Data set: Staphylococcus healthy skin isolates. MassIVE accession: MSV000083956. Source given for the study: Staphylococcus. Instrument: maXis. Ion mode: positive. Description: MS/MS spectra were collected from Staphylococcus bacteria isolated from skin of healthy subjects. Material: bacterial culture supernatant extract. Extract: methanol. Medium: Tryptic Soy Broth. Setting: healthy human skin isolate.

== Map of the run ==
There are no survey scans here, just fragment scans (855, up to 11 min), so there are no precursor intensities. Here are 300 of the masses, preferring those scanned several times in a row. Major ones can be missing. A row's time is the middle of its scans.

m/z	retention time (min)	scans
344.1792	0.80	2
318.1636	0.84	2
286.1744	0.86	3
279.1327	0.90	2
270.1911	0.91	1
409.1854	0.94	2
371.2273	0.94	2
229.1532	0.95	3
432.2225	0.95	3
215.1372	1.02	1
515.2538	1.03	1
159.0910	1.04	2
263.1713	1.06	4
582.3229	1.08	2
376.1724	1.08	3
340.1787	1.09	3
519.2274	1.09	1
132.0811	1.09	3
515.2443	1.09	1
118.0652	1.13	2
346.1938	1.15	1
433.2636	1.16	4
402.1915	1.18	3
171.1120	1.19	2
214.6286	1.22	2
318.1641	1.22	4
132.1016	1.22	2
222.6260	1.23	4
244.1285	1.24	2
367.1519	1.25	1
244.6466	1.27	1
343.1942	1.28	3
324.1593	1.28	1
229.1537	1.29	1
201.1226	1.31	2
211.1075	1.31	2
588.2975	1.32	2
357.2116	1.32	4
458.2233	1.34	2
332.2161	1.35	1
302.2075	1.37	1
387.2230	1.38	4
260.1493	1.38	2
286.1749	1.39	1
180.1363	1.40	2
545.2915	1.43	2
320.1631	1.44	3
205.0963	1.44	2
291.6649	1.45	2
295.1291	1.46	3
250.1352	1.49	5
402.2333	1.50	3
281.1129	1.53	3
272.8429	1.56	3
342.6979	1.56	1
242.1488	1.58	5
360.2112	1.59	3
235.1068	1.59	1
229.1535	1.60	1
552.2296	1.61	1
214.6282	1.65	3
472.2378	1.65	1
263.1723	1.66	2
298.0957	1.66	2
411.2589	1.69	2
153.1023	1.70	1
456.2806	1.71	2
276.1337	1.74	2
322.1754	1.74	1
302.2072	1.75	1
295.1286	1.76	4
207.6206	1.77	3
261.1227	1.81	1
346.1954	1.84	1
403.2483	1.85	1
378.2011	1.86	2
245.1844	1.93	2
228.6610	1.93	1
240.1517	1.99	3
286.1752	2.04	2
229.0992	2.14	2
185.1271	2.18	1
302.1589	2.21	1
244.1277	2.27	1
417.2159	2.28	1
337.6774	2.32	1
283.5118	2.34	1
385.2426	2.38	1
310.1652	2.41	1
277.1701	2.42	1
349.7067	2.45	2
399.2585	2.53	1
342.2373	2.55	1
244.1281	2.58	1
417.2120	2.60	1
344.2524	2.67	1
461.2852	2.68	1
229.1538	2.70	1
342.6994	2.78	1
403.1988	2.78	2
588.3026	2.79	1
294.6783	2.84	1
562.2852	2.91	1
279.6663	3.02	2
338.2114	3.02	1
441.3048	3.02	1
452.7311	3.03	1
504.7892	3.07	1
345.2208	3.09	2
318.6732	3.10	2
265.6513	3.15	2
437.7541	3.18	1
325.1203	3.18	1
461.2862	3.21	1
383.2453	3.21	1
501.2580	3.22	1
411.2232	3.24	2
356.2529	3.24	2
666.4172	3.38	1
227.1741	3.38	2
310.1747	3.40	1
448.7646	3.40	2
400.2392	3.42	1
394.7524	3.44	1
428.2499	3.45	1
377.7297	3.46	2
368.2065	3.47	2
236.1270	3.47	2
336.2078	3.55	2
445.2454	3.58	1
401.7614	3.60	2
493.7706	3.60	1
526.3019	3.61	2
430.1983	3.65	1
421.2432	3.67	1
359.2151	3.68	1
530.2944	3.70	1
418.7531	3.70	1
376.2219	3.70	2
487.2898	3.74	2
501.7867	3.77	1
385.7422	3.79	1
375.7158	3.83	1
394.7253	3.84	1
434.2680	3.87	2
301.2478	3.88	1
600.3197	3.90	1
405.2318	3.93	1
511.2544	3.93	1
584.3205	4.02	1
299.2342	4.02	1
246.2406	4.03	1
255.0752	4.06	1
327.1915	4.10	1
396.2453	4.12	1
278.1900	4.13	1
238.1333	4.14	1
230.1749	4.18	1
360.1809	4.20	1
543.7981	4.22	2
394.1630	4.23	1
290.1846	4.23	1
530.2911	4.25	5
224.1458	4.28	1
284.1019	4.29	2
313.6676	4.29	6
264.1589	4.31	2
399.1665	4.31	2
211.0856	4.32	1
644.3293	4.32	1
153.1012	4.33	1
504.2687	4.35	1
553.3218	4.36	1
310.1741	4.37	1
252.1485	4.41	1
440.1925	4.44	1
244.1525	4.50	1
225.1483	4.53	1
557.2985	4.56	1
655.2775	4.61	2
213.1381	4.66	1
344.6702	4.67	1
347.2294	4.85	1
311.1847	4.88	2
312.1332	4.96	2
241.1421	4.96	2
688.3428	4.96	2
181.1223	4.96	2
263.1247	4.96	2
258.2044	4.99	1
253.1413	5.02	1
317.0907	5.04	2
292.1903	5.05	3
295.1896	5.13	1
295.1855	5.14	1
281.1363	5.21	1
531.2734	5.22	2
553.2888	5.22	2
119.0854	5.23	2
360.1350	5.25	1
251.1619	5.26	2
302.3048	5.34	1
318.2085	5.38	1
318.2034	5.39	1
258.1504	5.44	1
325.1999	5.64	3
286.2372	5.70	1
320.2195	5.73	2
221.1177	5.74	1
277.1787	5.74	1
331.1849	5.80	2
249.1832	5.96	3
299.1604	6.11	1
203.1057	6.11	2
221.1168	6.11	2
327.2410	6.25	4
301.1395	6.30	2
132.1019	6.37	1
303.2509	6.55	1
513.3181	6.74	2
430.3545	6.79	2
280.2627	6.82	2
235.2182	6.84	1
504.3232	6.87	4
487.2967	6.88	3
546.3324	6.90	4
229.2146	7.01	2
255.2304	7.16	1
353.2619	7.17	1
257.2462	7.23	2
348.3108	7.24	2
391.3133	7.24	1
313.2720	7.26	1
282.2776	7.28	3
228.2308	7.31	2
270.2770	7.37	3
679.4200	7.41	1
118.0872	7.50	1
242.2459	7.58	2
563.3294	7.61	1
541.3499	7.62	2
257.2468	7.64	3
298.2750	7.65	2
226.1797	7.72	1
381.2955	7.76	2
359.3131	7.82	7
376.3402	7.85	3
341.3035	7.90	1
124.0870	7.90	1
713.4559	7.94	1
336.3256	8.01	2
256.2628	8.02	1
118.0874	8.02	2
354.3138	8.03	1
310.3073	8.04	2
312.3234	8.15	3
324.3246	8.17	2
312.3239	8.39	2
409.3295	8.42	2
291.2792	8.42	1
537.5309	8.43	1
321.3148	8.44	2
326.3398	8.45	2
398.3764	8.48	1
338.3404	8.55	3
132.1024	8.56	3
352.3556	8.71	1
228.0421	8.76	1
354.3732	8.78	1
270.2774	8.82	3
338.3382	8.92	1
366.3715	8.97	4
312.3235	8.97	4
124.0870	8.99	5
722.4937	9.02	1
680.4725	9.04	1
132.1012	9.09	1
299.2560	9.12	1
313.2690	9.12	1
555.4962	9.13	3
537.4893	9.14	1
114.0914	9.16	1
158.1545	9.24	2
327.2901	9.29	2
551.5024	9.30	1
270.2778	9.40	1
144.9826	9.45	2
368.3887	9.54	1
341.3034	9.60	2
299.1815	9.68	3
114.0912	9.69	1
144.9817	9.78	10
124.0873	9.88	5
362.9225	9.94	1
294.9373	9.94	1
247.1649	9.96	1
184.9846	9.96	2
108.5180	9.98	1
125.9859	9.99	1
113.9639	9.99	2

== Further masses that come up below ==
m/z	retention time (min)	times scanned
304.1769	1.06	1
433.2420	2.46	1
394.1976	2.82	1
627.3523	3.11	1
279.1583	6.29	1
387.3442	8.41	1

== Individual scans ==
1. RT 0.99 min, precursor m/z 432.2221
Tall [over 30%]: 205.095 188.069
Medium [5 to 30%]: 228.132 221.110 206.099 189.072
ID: [M+H]+ of C21H29N5O5; a weak lead is CC(C)CC(NC(=O)C(N)CC(N)=O)C(=O)NC(Cc1c[nH]c2ccccc12)C(=O)O or something close to it. Confidence 0.52. Likely class: Polypeptides.
Candidates for C21H29N5O5 [M+H]+, with the chance of each: 22% CC(C)CC(NC(=O)C(N)CC(N)=O)C(=O)NC(Cc1c[nH]c2ccccc12)C(=O)O; 7% CCC(C)C(NC(=O)C(N)CC(N)=O)C(=O)NC(Cc1c[nH]c2ccccc12)C(=O)O; 71% none of these

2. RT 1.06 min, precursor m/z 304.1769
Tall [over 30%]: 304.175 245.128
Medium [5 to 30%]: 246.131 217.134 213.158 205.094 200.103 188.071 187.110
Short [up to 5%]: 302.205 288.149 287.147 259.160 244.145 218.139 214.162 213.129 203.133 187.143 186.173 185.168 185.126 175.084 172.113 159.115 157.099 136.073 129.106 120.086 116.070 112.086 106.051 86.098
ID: [M+H]+ of C15H21N5O2; a weak lead is N=C(N)NCCCC1NC(=O)C(Cc2ccccc2)NC1=O or something close to it. Confidence 0.61.
Fragment ions: 112.086 = C5H10N3+; 116.070 = C5H10NO2+; 157.099 = C12H13+; 159.115 = C12H15+; 172.113 = C12H14N+; 187.143 = C9H19N2O2+; 188.071 = C11H10NO2+; 217.134 = C13H17N2O+; 244.145 = C14H18N3O+; 245.128 = C14H17N2O2+; 287.147 = C15H19N4O2+; 304.175 = C15H22N5O2+ precursor

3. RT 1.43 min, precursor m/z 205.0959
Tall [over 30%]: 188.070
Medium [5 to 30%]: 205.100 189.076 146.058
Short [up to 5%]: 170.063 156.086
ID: [M+H]+ of C11H12N2O2, probably Tryptophan, NC(Cc1c[nH]c2ccccc12)C(=O)O. Confidence 0.80. Likely class: Indoles and derivatives.
Candidates for C11H12N2O2 [M+H]+, with the chance of each: 80% Tryptophan, NC(Cc1c[nH]c2ccccc12)C(=O)O; 20% none of these
Fragment ions: 146.058 = C9H8NO+; 188.070 = C11H10NO2+

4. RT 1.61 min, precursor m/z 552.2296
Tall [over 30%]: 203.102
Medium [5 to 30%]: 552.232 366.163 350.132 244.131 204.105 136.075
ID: [M+H]+ of C24H33N5O10; a weak lead is CC(NC(=O)C(N)CC(=O)O)C(=O)NC(Cc1ccc(O)cc1)C(=O)N1CCCC1C(=O)NC(CO)C(=O)O or something close to it. Confidence 0.52. Likely class: Polypeptides.
Fragment ions: 136.075 = C8H10NO+; 203.102 = C8H15N2O4+; 552.232 = C24H34N5O10+ precursor

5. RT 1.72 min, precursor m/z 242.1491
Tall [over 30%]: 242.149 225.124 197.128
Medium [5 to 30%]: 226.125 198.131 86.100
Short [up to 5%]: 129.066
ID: Likely CC(C)CC1NC(=O)C(CCC(N)=O)NC1=O or a close isomer (C11H19N3O3, [M+H]+). Confidence 0.71.
Fragment ions: 129.066 = C5H9N2O2+; 197.128 = C10H17N2O2+; 225.124 = C11H17N2O3+; 242.149 = C11H20N3O3+ precursor

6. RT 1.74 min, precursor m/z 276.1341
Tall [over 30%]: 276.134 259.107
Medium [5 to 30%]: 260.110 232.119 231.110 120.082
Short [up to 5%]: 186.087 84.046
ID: [M+H]+ of C14H17N3O3; a weak lead is Cyclo(S-Phe-S-Gln), NC(=O)CCC1NC(=O)C(Cc2ccccc2)NC1=O or something close to it. Confidence 0.62. Likely class: Carboxylic acids and derivatives.
Fragment ions: 84.046 = C4H6NO+; 120.082 = C8H10N+; 186.087 = C7H12N3O3+; 231.110 = C13H15N2O2+; 259.107 = C14H15N2O3+; 276.134 = C14H18N3O3+ precursor

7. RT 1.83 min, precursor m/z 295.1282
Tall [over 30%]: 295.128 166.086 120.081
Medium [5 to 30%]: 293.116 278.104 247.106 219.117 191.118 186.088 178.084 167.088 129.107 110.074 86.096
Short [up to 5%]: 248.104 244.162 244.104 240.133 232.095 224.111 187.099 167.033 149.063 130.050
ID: [M+H]+ of C14H18N2O5, probably Glutamylphenylalanine, NC(CCC(=O)NC(Cc1ccccc1)C(=O)O)C(=O)O. Confidence 0.79.
Candidates for C14H18N2O5 [M+H]+, with the chance of each: 79% Glutamylphenylalanine, NC(CCC(=O)NC(Cc1ccccc1)C(=O)O)C(=O)O; 21% none of these
Fragment ions: 86.096 = C5H12N+; 120.081 = C8H10N+ phenylalanine immonium; 130.050 = C5H8NO3+; 166.086 = C9H12NO2+; 167.033 = C8H7O4+; 191.118 = C11H15N2O+; 232.095 = C13H14NO3+; 247.106 = C13H15N2O3+; 278.104 = C14H16NO5+; 295.128 = C14H19N2O5+ precursor

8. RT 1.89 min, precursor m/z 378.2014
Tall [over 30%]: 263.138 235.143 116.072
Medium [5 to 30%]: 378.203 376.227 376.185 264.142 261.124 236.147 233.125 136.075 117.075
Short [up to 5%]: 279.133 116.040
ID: [M+H]+ of C19H27N3O5; a weak lead is Tyr-Val-Pro, CC(C)C(NC(=O)C(N)Cc1ccc(O)cc1)C(=O)N1CCCC1C(=O)O or something close to it. Confidence 0.68. Likely class: Carboxylic acids and derivatives.
Fragment ions: 116.072 = C5H10NO2+; 136.075 = C8H10NO+; 235.143 = C13H19N2O2+; 261.124 = C14H17N2O3+; 263.138 = C14H19N2O3+; 279.133 = C14H19N2O4+; 378.203 = C19H28N3O5+ precursor

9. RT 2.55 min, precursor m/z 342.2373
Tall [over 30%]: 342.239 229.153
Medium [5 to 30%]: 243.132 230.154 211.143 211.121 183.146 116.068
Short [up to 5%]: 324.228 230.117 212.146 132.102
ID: Likely diprotin A, CCC(C)C(N)C(=O)N1CCCC1C(=O)NC(C(=O)O)C(C)CC or a close isomer (C17H31N3O4, [M+H]+). Confidence 0.75. Likely class: Carboxylic acids and derivatives.
Candidates for C17H31N3O4 [M+H]+, with the chance of each: 43% diprotin A, CCC(C)C(N)C(=O)N1CCCC1C(=O)NC(C(=O)O)C(C)CC; 6% Ile-Pro-Leu, CCC(C)C(N)C(=O)N1CCCC1C(=O)NC(CC(C)C)C(=O)O; 3% Leu-Pro-Ile, CCC(C)C(NC(=O)C1CCCN1C(=O)C(N)CC(C)C)C(=O)O; 3% CCC(C)C(N)C(=O)N1CCCC1C(=O)NC(C(=O)OC)C(C)C (in silico); 45% none of these
Fragment ions: 132.102 = C6H14NO2+; 211.121 = C14H15N2+; 211.143 = C11H19N2O2+; 229.153 = C11H21N2O3+; 243.132 = C11H19N2O4+; 324.228 = C17H30N3O3+; 342.239 = C17H32N3O4+ precursor

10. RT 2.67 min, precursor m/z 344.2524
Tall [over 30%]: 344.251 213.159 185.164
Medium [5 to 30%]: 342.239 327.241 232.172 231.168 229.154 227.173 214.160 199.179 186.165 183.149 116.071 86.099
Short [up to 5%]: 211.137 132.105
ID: [M+H]+ of C17H33N3O4; a weak lead is Ile-Val-Leu, CCC(C)C(N)C(=O)NC(C(=O)NC(CC(C)C)C(=O)O)C(C)C or something close to it. Confidence 0.50. Likely class: Polypeptides.
Fragment ions: 116.071 = C5H10NO2+; 183.149 = C10H19N2O+; 185.164 = C10H21N2O+; 199.179 = C11H23N2O+; 213.159 = C11H21N2O2+; 214.160 = C15H20N+; 227.173 = C12H23N2O2+; 229.154 = C11H21N2O3+; 231.168 = C11H23N2O3+; 344.251 = C17H34N3O4+ precursor

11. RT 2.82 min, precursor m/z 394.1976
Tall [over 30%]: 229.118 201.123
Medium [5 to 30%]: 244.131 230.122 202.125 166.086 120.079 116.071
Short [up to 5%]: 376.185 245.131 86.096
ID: [M+H]+ of C19H27N3O6; a weak lead is Asp-Ile-Phe, CCC(C)C(NC(=O)C(N)CC(=O)O)C(=O)NC(Cc1ccccc1)C(=O)O or something close to it. Confidence 0.50.
Candidates for C19H27N3O6 [M+H]+, with the chance of each: 6% Asp-Ile-Phe, CCC(C)C(NC(=O)C(N)CC(=O)O)C(=O)NC(Cc1ccccc1)C(=O)O; 4% Asp-Leu-Phe, CC(C)CC(NC(=O)C(N)CC(=O)O)C(=O)NC(Cc1ccccc1)C(=O)O; 90% none of these
Fragment ions: 86.096 = C5H12N+; 116.071 = C5H10NO2+; 120.079 = C8H10N+; 166.086 = C9H12NO2+; 201.123 = C9H17N2O3+; 229.118 = C10H17N2O4+; 376.185 = C19H26N3O5+

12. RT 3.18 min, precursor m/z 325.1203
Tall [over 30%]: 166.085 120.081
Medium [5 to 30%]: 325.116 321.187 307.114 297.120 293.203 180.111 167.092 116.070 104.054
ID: Likely N-formylmethionylphenylalanine, CSCCC(NC=O)C(=O)NC(Cc1ccccc1)C(=O)O or a close isomer (C15H20N2O4S, [M+H]+). Confidence 0.71. Likely class: Carboxylic acids and derivatives.
Fragment ions: 104.054 = C4H10NS+; 116.070 = C5H10NO2+; 120.081 = C8H10N+; 166.085 = C9H12NO2+; 307.114 = C15H19N2O3S+

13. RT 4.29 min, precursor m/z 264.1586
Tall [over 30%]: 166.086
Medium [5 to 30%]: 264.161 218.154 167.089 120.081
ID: Level 3: C15H21NO3 | [M+H]+ | Phe-C6:0 or isomer | CCCCCC(=O)NC(Cc1ccccc1)C(=O)O.
Fragment ions: 120.081 = C8H10N+; 166.086 = C9H12NO2+; 218.154 = C14H20NO+; 264.161 = C15H22NO3+ precursor

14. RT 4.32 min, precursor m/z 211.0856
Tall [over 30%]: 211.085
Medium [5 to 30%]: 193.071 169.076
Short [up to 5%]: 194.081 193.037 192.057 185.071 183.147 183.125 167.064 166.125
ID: Level 2: 1-acetyl beta carboline | C13H10N2O | [M+H]+ | CC(=O)c1nccc2c1[nH]c1ccccc12. Class: Alkaloids and derivatives > Harmala alkaloids.
Fragment ions: 169.076 = C11H9N2+; 185.071 = C11H9N2O+; 211.085 = C13H11N2O+ precursor

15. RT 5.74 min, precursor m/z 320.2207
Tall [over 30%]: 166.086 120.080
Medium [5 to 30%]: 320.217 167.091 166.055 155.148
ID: [M+H]+ of C19H29NO3, probably Phe-C10:0, CCCCCCCCCC(=O)NC(Cc1ccccc1)C(=O)O. Confidence 0.76. Likely class: Carboxylic acids and derivatives.
Candidates for C19H29NO3 [M+H]+, with the chance of each: 76% Phe-C10:0, CCCCCCCCCC(=O)NC(Cc1ccccc1)C(=O)O; 24% none of these
Fragment ions: 120.080 = C8H10N+ phenylalanine immonium; 166.086 = C9H12NO2+

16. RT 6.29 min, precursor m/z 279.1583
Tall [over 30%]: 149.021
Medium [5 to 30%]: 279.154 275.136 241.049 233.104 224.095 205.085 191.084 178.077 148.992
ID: [M+H]+ of C16H22O4; a weak lead is Dibutyl phthalate, CCCCOC(=O)c1ccccc1C(=O)OCCCC or something close to it. Confidence 0.52. Likely class: Benzene and substituted derivatives.
Fragment ions: 149.021 = C8H5O3+; 191.084 = C15H11+; 205.085 = C12H13O3+

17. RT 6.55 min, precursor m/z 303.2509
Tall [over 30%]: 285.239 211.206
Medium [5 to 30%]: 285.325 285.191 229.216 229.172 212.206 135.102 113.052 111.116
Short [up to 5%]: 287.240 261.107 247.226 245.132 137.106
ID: Tentatively the lipid MG 14:0 (C17H34O4, [M+H]+). A better scan would help confirm this. Confidence 0.56.
Fragment ions: 111.116 = C8H15+; 135.102 = C6H15O3+; 211.206 = C14H27O+; 229.216 = C14H29O2+; 247.226 = C14H31O3+; 285.239 = C17H33O3+

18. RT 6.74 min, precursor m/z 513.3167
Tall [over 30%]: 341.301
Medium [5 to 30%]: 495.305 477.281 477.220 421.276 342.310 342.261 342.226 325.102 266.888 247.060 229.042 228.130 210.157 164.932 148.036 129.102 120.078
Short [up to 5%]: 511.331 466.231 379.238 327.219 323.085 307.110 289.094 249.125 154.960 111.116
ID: Tentatively the lipid LPG 18:0 (C24H49O9P, [M+H]+). Confidence 0.65.
Fragment ions: 111.116 = C8H15+; 341.301 = C21H41O3+; 379.238 = C22H36O3P+; 495.305 = C24H48O8P+

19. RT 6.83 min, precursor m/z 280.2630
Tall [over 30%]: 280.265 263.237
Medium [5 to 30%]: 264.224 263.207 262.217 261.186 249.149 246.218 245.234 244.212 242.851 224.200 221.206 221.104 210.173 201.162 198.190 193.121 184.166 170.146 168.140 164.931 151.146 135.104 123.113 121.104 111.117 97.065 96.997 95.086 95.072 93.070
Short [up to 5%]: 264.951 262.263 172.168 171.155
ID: Tentatively the lipid FA 18:2 amide (C18H33NO, [M+H]+).

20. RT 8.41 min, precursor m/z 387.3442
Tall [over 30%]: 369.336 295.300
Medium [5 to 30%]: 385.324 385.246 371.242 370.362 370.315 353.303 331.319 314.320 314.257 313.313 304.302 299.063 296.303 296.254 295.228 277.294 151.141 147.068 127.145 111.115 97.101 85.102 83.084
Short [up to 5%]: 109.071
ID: Tentatively the lipid MG 20:0 (C23H46O4, [M+H]+). Confidence 0.58.
Fragment ions: 83.084 = C6H11+; 85.102 = C6H13+; 97.101 = C7H13+; 295.300 = C20H39O+; 313.313 = C20H41O2+; 331.319 = C20H43O3+; 353.303 = C22H41O3+; 369.336 = C23H45O3+

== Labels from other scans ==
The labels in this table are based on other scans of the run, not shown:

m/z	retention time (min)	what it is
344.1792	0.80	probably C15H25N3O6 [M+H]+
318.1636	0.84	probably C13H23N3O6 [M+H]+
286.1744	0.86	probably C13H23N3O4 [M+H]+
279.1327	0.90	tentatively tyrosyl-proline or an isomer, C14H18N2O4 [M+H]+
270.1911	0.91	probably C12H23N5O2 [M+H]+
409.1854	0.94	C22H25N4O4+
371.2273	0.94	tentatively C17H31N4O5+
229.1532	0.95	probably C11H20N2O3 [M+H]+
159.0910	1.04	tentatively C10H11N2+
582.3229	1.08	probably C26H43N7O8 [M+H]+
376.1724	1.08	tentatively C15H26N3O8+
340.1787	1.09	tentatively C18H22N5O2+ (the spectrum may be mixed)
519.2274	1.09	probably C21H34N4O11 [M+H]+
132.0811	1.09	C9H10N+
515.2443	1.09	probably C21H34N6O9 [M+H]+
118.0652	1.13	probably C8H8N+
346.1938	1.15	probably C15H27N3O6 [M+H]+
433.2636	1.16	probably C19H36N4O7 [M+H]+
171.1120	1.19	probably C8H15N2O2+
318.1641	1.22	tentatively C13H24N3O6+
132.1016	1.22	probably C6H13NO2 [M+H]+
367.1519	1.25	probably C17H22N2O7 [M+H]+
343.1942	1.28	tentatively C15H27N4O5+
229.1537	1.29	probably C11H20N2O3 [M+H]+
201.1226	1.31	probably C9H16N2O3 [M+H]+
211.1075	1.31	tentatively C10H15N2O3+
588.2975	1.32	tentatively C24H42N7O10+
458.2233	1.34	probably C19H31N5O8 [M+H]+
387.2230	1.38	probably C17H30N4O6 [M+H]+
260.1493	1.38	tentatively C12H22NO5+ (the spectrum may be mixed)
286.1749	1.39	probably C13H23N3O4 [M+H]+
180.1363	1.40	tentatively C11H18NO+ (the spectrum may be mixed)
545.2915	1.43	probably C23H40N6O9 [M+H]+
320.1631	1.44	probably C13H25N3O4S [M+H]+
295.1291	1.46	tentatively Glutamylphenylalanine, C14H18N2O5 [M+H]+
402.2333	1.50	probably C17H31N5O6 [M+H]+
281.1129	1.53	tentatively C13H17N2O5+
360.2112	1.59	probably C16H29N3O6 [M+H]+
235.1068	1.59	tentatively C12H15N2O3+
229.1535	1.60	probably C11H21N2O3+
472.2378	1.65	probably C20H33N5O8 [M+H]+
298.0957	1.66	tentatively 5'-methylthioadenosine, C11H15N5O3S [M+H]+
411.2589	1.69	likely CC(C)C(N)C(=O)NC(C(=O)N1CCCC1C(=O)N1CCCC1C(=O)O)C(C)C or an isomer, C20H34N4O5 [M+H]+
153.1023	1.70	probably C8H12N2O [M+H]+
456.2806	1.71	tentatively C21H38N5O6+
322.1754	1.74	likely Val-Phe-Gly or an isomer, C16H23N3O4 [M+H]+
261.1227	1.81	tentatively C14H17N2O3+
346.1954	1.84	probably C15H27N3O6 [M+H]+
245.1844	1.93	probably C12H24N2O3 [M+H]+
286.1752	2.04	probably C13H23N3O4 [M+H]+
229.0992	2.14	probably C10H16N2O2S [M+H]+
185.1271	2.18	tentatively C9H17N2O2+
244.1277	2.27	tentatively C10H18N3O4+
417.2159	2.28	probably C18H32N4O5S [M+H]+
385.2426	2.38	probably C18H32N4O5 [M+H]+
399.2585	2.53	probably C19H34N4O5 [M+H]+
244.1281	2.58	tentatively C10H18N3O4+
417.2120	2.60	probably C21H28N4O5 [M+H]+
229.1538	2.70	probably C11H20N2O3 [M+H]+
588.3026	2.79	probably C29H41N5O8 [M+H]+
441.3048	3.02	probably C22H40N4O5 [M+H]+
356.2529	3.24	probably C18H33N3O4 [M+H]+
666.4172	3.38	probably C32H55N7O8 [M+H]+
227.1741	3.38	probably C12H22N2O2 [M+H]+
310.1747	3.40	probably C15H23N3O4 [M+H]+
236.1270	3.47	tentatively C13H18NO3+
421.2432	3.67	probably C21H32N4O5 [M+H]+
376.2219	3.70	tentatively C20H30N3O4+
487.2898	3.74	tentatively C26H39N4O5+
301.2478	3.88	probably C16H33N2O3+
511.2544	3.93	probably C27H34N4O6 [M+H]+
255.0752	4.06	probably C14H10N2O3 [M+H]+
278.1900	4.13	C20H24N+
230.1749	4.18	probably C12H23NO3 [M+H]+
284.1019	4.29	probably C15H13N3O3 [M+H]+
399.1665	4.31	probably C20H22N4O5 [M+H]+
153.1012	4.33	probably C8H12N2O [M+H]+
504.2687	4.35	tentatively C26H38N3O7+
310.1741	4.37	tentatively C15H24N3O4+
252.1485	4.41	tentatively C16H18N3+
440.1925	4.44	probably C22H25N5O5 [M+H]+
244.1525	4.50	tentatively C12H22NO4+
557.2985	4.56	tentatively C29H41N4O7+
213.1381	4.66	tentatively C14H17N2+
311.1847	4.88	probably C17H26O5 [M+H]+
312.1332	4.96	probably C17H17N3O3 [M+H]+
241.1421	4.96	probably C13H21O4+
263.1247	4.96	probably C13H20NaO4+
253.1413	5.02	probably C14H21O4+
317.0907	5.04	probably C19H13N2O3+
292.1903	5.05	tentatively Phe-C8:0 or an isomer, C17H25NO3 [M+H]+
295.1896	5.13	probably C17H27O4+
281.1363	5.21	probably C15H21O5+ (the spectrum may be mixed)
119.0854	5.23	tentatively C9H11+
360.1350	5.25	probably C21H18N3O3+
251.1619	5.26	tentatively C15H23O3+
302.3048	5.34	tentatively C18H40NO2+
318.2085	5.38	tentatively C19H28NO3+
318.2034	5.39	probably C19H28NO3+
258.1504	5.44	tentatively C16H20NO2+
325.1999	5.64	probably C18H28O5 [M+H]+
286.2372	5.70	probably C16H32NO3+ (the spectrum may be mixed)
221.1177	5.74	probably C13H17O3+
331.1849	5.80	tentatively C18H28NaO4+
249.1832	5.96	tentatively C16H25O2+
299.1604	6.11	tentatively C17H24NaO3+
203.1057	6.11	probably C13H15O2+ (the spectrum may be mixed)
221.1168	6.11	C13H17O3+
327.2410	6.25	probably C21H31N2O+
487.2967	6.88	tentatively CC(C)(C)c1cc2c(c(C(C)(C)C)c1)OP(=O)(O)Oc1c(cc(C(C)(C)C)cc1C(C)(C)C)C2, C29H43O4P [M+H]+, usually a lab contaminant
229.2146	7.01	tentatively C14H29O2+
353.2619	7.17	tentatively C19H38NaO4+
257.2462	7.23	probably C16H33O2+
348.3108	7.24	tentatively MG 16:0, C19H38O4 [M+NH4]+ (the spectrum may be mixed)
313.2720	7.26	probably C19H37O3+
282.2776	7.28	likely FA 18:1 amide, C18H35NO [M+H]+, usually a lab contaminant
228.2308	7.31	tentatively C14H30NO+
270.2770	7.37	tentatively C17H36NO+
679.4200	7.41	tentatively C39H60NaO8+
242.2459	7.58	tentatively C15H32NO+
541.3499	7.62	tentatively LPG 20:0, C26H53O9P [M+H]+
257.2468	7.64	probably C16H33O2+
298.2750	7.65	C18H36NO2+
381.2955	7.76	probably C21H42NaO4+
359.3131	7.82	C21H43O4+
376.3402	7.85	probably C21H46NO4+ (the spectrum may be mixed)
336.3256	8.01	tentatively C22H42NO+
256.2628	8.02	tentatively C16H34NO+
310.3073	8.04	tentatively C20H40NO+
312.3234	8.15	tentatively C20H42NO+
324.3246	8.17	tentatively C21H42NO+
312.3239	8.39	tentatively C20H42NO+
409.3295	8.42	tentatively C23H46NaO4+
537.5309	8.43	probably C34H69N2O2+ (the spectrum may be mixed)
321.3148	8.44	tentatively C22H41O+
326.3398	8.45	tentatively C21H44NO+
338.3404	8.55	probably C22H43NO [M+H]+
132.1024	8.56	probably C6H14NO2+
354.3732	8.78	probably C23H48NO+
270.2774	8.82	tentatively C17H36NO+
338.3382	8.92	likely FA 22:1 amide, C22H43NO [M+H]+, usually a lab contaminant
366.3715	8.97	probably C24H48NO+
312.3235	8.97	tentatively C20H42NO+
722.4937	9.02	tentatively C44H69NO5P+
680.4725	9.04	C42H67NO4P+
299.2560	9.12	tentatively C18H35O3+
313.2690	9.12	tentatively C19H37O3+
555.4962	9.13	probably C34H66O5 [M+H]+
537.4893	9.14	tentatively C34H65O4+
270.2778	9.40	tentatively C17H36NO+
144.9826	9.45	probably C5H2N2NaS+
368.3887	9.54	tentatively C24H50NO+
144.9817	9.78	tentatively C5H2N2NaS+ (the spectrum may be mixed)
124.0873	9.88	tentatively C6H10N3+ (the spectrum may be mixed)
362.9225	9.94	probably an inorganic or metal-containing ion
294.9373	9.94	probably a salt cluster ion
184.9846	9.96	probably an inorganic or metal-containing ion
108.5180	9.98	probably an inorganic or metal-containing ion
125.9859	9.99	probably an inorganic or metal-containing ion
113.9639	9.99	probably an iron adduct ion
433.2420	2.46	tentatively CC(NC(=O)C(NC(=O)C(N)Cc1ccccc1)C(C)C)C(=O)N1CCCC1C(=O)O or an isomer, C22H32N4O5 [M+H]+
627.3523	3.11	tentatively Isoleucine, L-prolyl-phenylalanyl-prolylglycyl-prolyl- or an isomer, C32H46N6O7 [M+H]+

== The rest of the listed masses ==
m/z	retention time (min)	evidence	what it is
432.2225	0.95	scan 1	tentatively CC(C)CC(NC(=O)C(N)CC(N)=O)C(=O)NC(Cc1c[nH]c2ccccc12)C(=O)O or an isomer, C21H29N5O5 [M+H]+
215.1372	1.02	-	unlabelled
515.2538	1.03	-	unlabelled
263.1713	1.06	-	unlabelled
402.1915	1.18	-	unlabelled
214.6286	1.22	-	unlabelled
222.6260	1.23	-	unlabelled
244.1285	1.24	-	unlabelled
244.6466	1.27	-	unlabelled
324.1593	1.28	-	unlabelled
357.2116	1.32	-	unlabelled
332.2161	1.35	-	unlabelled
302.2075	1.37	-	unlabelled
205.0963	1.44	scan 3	likely Tryptophan, C11H12N2O2 [M+H]+
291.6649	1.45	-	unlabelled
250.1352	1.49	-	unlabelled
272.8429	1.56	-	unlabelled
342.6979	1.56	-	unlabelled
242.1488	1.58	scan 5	likely CC(C)CC1NC(=O)C(CCC(N)=O)NC1=O or an isomer, C11H19N3O3 [M+H]+
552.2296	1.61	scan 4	tentatively CC(NC(=O)C(N)CC(=O)O)C(=O)NC(Cc1ccc(O)cc1)C(=O)N1CCCC1C(=O)NC(CO)C(=O)O or an isomer, C24H33N5O10 [M+H]+
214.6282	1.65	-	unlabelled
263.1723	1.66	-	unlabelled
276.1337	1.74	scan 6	tentatively Cyclo(S-Phe-S-Gln) or an isomer, C14H17N3O3 [M+H]+
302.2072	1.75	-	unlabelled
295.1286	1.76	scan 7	likely Glutamylphenylalanine, C14H18N2O5 [M+H]+
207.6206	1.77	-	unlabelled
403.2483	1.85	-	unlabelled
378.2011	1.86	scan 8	tentatively Tyr-Val-Pro or an isomer, C19H27N3O5 [M+H]+
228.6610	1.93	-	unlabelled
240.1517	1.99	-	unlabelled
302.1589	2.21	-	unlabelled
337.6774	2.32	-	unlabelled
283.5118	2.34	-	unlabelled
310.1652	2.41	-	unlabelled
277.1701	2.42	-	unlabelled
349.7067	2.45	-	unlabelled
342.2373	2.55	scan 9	likely diprotin A or an isomer, C17H31N3O4 [M+H]+
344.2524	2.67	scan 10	tentatively Ile-Val-Leu or an isomer, C17H33N3O4 [M+H]+
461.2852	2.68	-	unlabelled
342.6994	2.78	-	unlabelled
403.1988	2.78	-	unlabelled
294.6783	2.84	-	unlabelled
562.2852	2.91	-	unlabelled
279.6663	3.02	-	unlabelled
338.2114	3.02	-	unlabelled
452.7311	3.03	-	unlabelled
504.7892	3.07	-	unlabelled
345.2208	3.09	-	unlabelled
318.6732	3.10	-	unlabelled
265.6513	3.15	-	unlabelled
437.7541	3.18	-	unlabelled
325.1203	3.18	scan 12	likely N-formylmethionylphenylalanine or an isomer, C15H20N2O4S [M+H]+
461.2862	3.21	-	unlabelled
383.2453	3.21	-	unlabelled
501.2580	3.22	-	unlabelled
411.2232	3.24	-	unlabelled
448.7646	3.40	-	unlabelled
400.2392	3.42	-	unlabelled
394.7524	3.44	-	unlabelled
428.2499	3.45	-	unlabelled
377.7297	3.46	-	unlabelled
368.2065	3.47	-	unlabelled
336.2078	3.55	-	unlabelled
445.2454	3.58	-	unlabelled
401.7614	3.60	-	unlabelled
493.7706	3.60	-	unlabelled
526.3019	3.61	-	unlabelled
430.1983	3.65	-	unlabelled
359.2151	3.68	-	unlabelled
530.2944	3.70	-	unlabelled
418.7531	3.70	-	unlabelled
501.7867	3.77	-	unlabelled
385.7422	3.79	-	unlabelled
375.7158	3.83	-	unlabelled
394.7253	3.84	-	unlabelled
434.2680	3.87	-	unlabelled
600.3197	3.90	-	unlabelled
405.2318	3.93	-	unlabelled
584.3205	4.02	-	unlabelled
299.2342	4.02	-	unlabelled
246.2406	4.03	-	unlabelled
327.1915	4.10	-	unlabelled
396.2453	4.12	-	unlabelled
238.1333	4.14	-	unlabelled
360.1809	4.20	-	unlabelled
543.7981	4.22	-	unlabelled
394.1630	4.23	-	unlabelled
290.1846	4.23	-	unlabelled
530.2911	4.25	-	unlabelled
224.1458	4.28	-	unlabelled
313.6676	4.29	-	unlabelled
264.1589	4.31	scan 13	tentatively Phe-C6:0 or an isomer, C15H21NO3 [M+H]+
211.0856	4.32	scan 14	putatively 1-acetyl beta carboline, C13H10N2O [M+H]+
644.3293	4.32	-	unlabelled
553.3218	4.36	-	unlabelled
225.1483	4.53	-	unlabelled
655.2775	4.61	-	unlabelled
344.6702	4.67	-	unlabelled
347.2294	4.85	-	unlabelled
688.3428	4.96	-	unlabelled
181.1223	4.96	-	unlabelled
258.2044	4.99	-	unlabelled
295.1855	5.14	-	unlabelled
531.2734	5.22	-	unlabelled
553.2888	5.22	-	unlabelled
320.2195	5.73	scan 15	likely Phe-C10:0, C19H29NO3 [M+H]+
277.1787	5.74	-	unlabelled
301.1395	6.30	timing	probably [M+Na]+ of the molecule that gives 279.1583 (tentatively Dibutyl phthalate or an isomer), usually a lab contaminant
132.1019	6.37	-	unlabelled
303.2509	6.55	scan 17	tentatively MG 14:0, C17H34O4 [M+H]+
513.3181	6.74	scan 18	tentatively LPG 18:0, C24H49O9P [M+H]+
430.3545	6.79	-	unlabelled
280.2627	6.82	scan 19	tentatively FA 18:2 amide, C18H33NO [M+H]+
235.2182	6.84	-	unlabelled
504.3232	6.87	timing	probably [M+NH4]+ of the molecule that gives 487.2967 (C29H43O4P), usually a lab contaminant
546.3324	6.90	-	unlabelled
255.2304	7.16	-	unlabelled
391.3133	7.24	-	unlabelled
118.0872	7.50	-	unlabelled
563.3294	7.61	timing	probably [M+Na]+ of the molecule that gives 541.3499 (tentatively LPG 20:0)
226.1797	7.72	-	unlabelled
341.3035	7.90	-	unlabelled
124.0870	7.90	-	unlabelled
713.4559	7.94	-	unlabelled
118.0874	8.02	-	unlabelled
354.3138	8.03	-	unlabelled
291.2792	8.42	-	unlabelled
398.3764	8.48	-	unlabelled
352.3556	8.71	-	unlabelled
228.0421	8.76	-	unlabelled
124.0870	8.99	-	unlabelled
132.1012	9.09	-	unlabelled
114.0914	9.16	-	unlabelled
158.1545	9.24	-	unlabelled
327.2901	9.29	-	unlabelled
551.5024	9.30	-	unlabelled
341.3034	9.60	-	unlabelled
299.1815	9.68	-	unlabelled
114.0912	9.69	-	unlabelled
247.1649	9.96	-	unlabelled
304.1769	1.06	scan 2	tentatively N=C(N)NCCCC1NC(=O)C(Cc2ccccc2)NC1=O or an isomer, C15H21N5O2 [M+H]+
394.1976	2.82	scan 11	tentatively Asp-Ile-Phe or an isomer, C19H27N3O6 [M+H]+
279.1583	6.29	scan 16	tentatively Dibutyl phthalate or an isomer, C16H22O4 [M+H]+, usually a lab contaminant
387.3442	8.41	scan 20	tentatively MG 20:0, C23H46O4 [M+H]+

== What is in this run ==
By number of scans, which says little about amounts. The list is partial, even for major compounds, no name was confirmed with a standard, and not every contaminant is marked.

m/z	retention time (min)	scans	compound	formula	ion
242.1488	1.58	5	likely CC(C)CC1NC(=O)C(CCC(N)=O)NC1=O or an isomer	C11H19N3O3	[M+H]+
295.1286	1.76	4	likely Glutamylphenylalanine	C14H18N2O5	[M+H]+
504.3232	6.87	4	tentatively CC(C)(C)c1cc2c(c(C(C)(C)C)c1)OP(=O)(O)Oc1c(cc(C(C)(C)C)cc1C(C)(C)C)C2, usually a lab contaminant	C29H43O4P	probably [M+NH4]+
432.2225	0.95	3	tentatively CC(C)CC(NC(=O)C(N)CC(N)=O)C(=O)NC(Cc1c[nH]c2ccccc12)C(=O)O or an isomer	C21H29N5O5	[M+H]+
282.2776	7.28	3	likely FA 18:1 amide, usually a lab contaminant	C18H35NO	[M+H]+
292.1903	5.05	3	tentatively Phe-C8:0 or an isomer	C17H25NO3	[M+H]+
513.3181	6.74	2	tentatively LPG 18:0	C24H49O9P	[M+H]+
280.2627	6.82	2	tentatively FA 18:2 amide	C18H33NO	[M+H]+
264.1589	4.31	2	tentatively Phe-C6:0 or an isomer	C15H21NO3	[M+H]+
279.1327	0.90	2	tentatively tyrosyl-proline or an isomer	C14H18N2O4	[M+H]+
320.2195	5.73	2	likely Phe-C10:0	C19H29NO3	[M+H]+
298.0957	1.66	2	tentatively 5'-methylthioadenosine	C11H15N5O3S	[M+H]+
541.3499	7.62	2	tentatively LPG 20:0	C26H53O9P	[M+H]+
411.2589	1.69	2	likely CC(C)C(N)C(=O)NC(C(=O)N1CCCC1C(=O)N1CCCC1C(=O)O)C(C)C or an isomer	C20H34N4O5	[M+H]+
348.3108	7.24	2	tentatively MG 16:0 (the spectrum may be mixed)	C19H38O4	[M+NH4]+
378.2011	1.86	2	tentatively Tyr-Val-Pro or an isomer	C19H27N3O5	[M+H]+
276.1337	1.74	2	tentatively Cyclo(S-Phe-S-Gln) or an isomer	C14H17N3O3	[M+H]+
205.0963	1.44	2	likely Tryptophan	C11H12N2O2	[M+H]+
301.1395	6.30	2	tentatively Dibutyl phthalate or an isomer, usually a lab contaminant	C16H22O4	probably [M+Na]+
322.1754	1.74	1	likely Val-Phe-Gly or an isomer	C16H23N3O4	[M+H]+
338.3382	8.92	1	likely FA 22:1 amide, usually a lab contaminant	C22H43NO	[M+H]+
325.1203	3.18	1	likely N-formylmethionylphenylalanine or an isomer	C15H20N2O4S	[M+H]+
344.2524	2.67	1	tentatively Ile-Val-Leu or an isomer	C17H33N3O4	[M+H]+
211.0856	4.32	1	putatively 1-acetyl beta carboline	C13H10N2O	[M+H]+
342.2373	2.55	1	likely diprotin A or an isomer	C17H31N3O4	[M+H]+
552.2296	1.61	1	tentatively CC(NC(=O)C(N)CC(=O)O)C(=O)NC(Cc1ccc(O)cc1)C(=O)N1CCCC1C(=O)NC(CO)C(=O)O or an isomer	C24H33N5O10	[M+H]+
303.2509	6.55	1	tentatively MG 14:0	C17H34O4	[M+H]+
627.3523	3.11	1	tentatively Isoleucine, L-prolyl-phenylalanyl-prolylglycyl-prolyl- or an isomer	C32H46N6O7	[M+H]+
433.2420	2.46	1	tentatively CC(NC(=O)C(NC(=O)C(N)Cc1ccccc1)C(C)C)C(=O)N1CCCC1C(=O)O or an isomer	C22H32N4O5	[M+H]+
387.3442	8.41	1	tentatively MG 20:0	C23H46O4	[M+H]+
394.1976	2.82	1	tentatively Asp-Ile-Phe or an isomer	C19H27N3O6	[M+H]+
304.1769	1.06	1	tentatively N=C(N)NCCCC1NC(=O)C(Cc2ccccc2)NC1=O or an isomer	C15H21N5O2	[M+H]+